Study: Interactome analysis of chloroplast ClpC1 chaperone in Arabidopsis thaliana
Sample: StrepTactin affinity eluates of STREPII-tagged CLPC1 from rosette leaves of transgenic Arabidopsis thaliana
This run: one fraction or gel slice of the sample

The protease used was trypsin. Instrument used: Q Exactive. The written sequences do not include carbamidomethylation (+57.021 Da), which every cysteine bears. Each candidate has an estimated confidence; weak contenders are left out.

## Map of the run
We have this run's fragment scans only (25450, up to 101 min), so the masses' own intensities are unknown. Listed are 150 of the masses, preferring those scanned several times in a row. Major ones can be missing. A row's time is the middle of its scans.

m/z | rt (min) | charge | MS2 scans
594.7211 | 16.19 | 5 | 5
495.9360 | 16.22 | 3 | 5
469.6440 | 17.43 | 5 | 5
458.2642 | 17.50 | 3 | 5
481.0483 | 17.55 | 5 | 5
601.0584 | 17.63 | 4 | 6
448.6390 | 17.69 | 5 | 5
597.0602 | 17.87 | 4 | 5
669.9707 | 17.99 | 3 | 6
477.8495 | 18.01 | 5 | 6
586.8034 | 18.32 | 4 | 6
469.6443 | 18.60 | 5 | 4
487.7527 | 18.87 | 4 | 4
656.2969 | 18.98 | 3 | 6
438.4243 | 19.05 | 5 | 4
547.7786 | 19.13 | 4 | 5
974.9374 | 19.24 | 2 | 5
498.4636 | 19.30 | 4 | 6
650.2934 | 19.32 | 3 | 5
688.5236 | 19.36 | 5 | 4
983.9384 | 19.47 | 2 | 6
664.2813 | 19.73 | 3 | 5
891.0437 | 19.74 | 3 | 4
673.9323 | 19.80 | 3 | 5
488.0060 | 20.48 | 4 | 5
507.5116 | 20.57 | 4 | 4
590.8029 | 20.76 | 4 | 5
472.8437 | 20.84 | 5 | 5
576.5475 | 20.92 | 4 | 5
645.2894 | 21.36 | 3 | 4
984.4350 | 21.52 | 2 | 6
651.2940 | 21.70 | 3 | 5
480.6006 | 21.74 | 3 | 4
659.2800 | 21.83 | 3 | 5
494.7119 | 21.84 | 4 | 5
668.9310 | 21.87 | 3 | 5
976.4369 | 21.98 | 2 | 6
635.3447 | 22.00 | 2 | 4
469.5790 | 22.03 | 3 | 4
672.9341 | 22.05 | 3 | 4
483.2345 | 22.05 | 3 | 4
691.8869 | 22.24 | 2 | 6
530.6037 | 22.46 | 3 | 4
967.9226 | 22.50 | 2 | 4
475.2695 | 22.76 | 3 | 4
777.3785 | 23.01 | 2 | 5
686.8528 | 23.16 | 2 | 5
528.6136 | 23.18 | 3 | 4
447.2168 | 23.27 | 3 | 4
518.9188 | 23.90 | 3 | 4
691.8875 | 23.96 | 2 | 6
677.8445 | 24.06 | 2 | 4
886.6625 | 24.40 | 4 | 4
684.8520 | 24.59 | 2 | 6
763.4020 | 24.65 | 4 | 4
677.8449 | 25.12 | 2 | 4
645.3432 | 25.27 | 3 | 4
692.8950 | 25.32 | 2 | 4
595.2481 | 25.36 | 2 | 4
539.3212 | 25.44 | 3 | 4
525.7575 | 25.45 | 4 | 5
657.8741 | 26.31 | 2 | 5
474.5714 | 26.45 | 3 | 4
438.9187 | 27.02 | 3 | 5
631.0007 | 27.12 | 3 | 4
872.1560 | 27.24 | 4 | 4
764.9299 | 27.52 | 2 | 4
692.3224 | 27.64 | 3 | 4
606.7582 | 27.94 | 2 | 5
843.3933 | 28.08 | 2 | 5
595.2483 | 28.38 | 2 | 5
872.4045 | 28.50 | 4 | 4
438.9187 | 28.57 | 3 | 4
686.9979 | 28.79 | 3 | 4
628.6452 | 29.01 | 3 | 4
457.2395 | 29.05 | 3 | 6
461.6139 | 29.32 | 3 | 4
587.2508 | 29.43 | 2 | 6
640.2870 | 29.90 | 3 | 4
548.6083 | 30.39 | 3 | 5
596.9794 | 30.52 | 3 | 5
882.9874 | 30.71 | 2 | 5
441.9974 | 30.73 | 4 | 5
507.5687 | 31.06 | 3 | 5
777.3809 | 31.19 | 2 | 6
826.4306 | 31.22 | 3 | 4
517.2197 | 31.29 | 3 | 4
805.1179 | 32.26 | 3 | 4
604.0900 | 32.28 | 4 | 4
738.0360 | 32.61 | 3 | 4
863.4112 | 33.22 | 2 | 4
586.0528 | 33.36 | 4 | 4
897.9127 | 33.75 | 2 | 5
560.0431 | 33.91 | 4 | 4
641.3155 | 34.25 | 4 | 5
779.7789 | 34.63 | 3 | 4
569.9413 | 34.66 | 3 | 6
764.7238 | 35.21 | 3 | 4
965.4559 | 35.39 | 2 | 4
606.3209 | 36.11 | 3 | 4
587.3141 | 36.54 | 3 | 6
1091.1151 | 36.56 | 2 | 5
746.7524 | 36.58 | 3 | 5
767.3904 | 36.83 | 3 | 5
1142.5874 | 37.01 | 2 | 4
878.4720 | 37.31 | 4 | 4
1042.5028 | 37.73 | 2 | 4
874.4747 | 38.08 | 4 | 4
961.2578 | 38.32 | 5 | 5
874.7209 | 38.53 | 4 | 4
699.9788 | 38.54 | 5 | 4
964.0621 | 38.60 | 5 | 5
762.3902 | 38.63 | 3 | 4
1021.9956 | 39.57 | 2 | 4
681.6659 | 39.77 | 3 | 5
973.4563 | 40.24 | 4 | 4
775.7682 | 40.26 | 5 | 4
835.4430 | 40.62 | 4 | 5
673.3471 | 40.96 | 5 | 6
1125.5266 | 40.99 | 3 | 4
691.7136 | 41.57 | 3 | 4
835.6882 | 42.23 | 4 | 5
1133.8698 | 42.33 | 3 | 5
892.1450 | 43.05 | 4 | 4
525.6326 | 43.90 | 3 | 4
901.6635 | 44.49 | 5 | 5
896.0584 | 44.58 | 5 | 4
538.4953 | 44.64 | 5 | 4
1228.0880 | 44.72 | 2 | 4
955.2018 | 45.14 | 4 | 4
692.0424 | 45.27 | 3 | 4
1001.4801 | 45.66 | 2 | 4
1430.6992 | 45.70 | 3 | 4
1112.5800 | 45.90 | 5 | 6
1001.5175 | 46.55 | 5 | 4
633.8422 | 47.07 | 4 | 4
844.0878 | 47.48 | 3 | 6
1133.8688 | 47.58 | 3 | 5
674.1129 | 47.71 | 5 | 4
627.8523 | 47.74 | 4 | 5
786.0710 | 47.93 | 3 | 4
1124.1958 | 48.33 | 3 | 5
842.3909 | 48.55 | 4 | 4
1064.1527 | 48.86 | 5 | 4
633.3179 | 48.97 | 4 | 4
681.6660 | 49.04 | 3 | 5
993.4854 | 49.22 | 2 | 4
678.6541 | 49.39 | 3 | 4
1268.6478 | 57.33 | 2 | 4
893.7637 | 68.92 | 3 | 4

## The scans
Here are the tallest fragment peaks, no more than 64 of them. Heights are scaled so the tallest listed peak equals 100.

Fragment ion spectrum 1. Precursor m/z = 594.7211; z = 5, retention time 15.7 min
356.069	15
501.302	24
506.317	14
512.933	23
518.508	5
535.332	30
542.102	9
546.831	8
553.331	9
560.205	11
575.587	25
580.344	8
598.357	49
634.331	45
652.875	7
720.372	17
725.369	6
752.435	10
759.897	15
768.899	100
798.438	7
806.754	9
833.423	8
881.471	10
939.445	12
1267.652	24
Rank 1: EVKPVPTKPVTQEPTAPKEDEAPPKEK
Match confidence: 90%
What each peak is:
  501.302 y4
  598.357 y5
  798.438 y7
  1267.652 y11
  634.331 y11++
  720.372 y13++
  768.899 y14++
  512.933 y14+++
  833.423 y15++
  553.331 b5
  652.875 b12++
  580.344 y5-H2O
  759.897 y14-H2O++

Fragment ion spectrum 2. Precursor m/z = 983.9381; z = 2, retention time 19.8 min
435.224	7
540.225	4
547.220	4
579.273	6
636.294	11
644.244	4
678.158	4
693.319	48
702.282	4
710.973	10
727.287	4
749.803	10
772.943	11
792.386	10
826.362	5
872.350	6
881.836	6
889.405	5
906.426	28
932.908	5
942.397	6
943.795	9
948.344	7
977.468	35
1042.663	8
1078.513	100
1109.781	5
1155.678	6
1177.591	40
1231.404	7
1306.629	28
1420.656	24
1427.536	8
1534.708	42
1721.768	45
Rank 1: M[+15.9949]VGENNEVTANVGGGSSSNK
Match confidence: 90%
What each peak is:
  435.224 y4
  579.273 y6
  636.294 y7
  693.319 y8
  792.386 y9
  906.426 y10
  977.468 y11
  1078.513 y12
  1177.591 y13
  1306.629 y14
  1420.656 y15
  1534.708 y16
  547.220 b5
  889.405 y10-NH3
  644.244 b6-NH3
  872.350 b8-NH3

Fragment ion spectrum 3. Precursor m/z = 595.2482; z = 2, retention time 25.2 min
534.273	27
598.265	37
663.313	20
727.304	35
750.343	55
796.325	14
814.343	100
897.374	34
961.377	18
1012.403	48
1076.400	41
Rank 1: LDM[+15.9949]SEYMER
Match confidence: 99%
What each peak is:
  598.265 y4
  727.304 y5
  814.343 y6
  961.377 y7
  1076.400 y8
  796.325 y6-H2O
  897.374 y7-CH4SO
  1012.403 y8-CH4SO

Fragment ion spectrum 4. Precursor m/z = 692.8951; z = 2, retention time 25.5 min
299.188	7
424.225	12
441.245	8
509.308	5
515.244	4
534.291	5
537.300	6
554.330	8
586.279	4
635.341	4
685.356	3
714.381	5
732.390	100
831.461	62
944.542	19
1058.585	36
Rank 1: AAALNIVPTSTGAAK
Match confidence: 90%
What each peak is:
  534.291 y6
  635.341 y7
  732.390 y8
  831.461 y9
  944.542 y10
  1058.585 y11
  441.245 b5
  554.330 b6
  714.381 y8-H2O
  424.225 b5-NH3
  537.300 b6-NH3
  515.244 internal PTSTGA

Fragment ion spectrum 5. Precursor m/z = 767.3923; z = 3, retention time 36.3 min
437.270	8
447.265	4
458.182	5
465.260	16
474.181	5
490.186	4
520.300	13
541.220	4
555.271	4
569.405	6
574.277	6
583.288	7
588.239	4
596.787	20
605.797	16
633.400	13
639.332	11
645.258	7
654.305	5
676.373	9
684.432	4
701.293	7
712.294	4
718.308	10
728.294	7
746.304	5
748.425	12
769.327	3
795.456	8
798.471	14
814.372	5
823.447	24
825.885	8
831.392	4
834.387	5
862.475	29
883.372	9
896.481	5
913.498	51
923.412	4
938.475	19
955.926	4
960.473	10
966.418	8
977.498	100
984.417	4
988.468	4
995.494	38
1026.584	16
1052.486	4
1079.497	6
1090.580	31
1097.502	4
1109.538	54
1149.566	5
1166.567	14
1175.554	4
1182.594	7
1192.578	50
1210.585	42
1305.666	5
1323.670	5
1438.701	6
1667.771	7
Rank 1: IITHPNFN[+0.9840]GNTLDNDIM[+15.9949]LIK
Match confidence: 99%
What each peak is:
  633.400 y5
  748.425 y6
  862.475 y7
  977.498 y8
  1090.580 y9
  1305.666 y11
  676.373 b6
  823.447 b7
  938.475 b8
  995.494 b9
  1109.538 b10
  555.271 b10++
  1210.585 b11
  605.797 b11++
  1323.670 b12
  1438.701 b13
  1667.771 b15
  834.387 b15++
  569.405 y5-CH4SO
  684.432 y6-CH4SO
  798.471 y7-CH4SO
  913.498 y8-CH4SO
  960.473 y8-NH3
  1026.584 y9-CH4SO
  1192.578 b11-H2O
  596.787 b11-H2O++
  955.926 b17-NH3++
  795.456 a7
  1182.594 a11

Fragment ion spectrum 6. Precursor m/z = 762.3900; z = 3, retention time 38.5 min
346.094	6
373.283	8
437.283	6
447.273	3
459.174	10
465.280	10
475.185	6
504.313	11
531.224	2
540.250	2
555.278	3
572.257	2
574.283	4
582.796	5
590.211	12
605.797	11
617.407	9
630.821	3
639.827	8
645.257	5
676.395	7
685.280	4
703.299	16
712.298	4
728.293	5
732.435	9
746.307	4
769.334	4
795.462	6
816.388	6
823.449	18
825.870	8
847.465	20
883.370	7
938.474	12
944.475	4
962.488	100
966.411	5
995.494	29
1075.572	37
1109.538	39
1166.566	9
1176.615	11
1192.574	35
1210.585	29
Rank 1: VEESSMPVLHTLDIRDCRK
Match confidence: 35%
Competing matches: anything else - 65%
What each peak is:
  847.465 y6
  962.488 y7
  1075.572 y8
  1176.615 y9
  1109.538 b10
  555.278 b10++
  1210.585 b11
  605.797 b11++
  944.475 y7-H2O
  645.257 b6-H2O
  1192.574 b11-H2O
  447.273 internal PVLH

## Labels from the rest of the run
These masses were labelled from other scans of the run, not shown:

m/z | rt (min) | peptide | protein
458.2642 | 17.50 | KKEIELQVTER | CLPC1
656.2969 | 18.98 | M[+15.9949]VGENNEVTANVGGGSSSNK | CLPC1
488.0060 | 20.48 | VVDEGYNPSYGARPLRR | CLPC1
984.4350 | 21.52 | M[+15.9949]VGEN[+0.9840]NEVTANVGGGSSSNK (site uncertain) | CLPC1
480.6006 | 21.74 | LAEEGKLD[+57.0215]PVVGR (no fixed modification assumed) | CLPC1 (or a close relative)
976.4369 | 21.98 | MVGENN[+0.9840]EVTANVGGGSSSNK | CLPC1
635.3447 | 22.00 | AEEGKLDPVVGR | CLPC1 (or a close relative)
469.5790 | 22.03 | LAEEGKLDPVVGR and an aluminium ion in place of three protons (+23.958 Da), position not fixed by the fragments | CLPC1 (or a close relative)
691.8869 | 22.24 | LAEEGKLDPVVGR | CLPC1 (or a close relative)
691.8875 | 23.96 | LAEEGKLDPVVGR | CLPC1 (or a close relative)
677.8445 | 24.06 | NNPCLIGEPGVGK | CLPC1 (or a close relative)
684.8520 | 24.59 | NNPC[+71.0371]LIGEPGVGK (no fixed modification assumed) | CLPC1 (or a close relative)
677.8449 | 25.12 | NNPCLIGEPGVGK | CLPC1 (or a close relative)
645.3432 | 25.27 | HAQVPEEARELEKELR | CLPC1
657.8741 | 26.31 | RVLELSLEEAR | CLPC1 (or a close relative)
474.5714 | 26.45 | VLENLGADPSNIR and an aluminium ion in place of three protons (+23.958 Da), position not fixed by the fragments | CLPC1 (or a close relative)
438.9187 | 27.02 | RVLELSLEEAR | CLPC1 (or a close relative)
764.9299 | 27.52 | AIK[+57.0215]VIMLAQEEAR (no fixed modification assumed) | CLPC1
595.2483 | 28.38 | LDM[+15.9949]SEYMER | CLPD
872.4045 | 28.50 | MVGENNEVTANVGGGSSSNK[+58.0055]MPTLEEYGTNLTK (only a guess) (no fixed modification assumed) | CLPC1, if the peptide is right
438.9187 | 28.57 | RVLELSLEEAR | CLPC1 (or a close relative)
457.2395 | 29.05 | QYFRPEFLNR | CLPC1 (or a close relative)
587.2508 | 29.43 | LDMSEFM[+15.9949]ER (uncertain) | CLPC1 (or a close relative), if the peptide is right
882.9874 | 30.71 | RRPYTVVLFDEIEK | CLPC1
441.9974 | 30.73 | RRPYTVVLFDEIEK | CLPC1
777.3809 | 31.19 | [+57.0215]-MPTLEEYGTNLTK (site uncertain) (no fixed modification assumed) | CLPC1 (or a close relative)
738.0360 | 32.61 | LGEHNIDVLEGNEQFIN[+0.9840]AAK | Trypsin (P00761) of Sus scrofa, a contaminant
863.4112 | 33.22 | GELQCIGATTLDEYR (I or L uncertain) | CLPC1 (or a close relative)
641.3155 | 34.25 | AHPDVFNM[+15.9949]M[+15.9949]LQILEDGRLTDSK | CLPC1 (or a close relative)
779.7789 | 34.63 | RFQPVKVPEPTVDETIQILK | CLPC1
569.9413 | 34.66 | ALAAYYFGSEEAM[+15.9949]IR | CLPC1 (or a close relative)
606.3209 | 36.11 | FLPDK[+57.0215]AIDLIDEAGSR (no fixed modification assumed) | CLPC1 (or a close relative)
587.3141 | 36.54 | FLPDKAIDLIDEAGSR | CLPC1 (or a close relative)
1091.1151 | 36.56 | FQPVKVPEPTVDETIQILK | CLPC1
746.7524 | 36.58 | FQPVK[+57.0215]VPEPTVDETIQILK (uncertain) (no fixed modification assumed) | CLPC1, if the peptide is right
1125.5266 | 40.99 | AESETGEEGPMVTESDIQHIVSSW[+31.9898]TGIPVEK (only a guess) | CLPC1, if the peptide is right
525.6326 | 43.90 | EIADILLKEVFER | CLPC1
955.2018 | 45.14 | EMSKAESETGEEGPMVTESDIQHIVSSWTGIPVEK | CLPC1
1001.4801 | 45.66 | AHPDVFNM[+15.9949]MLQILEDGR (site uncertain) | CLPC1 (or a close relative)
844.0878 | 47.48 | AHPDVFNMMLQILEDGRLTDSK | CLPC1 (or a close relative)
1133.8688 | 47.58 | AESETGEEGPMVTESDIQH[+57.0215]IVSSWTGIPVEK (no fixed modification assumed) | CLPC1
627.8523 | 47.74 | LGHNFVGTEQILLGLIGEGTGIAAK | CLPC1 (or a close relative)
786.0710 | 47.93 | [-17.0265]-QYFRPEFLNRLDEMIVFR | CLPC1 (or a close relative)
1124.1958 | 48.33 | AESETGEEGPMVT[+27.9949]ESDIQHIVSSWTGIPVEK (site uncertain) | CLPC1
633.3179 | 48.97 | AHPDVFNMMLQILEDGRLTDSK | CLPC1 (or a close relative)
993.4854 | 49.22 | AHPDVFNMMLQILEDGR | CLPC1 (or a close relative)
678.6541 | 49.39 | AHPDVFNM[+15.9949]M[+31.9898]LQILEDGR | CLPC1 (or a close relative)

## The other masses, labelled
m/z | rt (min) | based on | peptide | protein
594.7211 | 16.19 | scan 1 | EVKPVPTKPVTQEPTAPKEDEAPPKEK | TIC62
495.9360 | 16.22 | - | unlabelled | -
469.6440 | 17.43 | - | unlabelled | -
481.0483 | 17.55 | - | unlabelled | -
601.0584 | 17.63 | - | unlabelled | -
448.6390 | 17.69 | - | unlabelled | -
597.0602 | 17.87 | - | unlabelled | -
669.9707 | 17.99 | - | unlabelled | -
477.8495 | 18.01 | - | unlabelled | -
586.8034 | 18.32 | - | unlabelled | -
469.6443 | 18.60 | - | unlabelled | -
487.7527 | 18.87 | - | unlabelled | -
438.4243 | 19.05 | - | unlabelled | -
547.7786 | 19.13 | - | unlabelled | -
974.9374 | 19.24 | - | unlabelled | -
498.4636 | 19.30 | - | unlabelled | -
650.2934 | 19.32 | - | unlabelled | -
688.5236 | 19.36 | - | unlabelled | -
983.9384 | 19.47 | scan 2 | M[+15.9949]VGENNEVTANVGGGSSSNK | CLPC1
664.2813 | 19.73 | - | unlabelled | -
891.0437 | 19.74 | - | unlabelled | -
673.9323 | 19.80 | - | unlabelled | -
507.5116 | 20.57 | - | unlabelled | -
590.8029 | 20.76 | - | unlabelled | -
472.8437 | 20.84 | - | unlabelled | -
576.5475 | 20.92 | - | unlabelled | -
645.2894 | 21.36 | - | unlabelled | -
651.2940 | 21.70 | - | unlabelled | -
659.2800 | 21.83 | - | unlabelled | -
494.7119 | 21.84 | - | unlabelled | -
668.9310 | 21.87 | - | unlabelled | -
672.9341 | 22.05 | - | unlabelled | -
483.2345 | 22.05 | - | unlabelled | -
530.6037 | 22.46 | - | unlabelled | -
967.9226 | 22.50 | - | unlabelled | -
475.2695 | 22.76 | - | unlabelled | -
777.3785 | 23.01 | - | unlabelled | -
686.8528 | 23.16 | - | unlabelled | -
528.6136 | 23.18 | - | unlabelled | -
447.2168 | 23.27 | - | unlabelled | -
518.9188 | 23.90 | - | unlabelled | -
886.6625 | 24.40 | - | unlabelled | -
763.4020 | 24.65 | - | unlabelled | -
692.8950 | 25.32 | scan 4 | AAALNIVPTSTGAAK | GAPB (or a close relative)
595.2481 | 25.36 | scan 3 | LDM[+15.9949]SEYMER | CLPD
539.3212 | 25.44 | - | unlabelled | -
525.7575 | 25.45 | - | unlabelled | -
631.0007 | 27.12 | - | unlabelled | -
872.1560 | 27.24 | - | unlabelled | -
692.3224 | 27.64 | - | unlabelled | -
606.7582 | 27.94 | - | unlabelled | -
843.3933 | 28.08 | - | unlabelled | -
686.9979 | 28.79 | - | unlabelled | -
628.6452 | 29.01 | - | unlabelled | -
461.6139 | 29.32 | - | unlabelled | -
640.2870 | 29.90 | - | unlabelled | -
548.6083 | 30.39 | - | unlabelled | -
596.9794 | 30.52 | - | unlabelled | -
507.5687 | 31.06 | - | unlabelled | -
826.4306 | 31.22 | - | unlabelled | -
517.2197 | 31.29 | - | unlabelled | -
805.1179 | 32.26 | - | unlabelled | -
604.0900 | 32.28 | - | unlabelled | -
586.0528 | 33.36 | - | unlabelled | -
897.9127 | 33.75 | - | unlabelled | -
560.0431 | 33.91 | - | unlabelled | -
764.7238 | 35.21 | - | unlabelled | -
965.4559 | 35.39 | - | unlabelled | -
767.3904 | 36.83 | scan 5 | IITHPNFN[+0.9840]GNTLDNDIM[+15.9949]LIK | Trypsin (P00761) of Sus scrofa, a contaminant
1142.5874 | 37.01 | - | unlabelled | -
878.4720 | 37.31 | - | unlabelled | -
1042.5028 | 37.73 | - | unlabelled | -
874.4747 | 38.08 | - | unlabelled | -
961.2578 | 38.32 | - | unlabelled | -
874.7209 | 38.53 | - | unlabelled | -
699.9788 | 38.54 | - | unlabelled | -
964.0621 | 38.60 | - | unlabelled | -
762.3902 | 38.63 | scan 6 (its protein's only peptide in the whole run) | VEESSMPVLHTLDIRDCRK (only a guess) | RDL6, if the peptide is right (rests on one peptide)
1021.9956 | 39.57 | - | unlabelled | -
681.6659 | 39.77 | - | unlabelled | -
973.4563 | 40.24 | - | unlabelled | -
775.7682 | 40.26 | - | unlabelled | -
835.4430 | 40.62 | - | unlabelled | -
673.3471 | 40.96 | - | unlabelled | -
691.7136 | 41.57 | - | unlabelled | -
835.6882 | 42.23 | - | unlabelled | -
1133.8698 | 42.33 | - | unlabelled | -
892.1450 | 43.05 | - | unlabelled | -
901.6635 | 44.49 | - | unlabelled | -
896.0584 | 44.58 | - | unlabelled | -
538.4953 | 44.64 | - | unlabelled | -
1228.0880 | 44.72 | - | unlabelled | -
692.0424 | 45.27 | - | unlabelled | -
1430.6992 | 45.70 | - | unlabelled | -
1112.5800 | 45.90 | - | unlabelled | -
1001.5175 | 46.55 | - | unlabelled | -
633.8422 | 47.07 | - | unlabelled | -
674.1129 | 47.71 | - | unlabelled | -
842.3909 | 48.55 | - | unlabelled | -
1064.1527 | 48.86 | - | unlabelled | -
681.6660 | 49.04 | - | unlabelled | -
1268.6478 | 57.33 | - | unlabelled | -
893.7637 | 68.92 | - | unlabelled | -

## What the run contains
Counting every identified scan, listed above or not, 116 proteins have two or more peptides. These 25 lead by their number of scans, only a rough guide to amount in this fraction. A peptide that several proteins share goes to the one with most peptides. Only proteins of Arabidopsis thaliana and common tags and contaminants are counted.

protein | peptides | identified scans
Chaperone protein ClpC1, chloroplastic (CLPC1, Q9FI56) | 203 | 4248
Trypsin (P00761, Sus scrofa), a common contaminant | 26 | 149
Elongation factor 2 (LOS1, Q9ASR1) | 28 | 53
Lipoxygenase 2, chloroplastic (LOX2, P38418) | 23 | 29
Ribulose bisphosphate carboxylase large chain (rbcL, O03042) | 20 | 29
Ribulose bisphosphate carboxylase/oxygenase activase, chloroplastic (RCA, P10896) | 14 | 28
Alpha-glucan phosphorylase 2, cytosolic (PHS2, Q9SD76) | 17 | 24
26S proteasome non-ATPase regulatory subunit 2 homolog A (RPN1A, Q9SIV2) | 14 | 21
Coatomer subunit gamma (At4g34450, Q0WW26) | 13 | 21
Transketolase-1, chloroplastic (TKL-1, Q8RWV0) | 11 | 17
ATP synthase subunit alpha, chloroplastic (atpA, P56757) | 10 | 17
Ferredoxin-dependent glutamate synthase 1, chloroplastic/mitochondrial (GLU1, Q9ZNZ7) | 13 | 16
Cell division control protein 48 homolog A (CDC48A, P54609) | 12 | 16
Patellin-1 (PATL1, Q56WK6) | 12 | 16
Alpha-amylase 3, chloroplastic (AMY3, Q94A41) | 12 | 15
Presequence protease 1, chloroplastic/mitochondrial (PREP1, Q9LJL3) | 12 | 13
Elongation factor 1-alpha 1 (A1, P0DH99) | 9 | 13
5-methyltetrahydropteroyltriglutamate--homocysteine methyltransferase 1 (MS1, O50008) | 8 | 13
Elongation factor Tu, chloroplastic (TUFA, P17745) | 8 | 13
Chaperone protein ClpD, chloroplastic (CLPD, P42762) | 6 | 13
Endoplasmin homolog (HSP90-7, Q9STX5) | 11 | 12
Alpha-glucan phosphorylase 1 (PHS1, Q9LIB2) | 10 | 12
Tubulin beta-4 chain (TUBB4, P24636) | 9 | 12
Glyceraldehyde-3-phosphate dehydrogenase GAPA1, chloroplastic (GAPA1, P25856) | 8 | 12
Keratin, type II cytoskeletal 1 (KRT1, P04264, Homo sapiens), a common contaminant | 9 | 11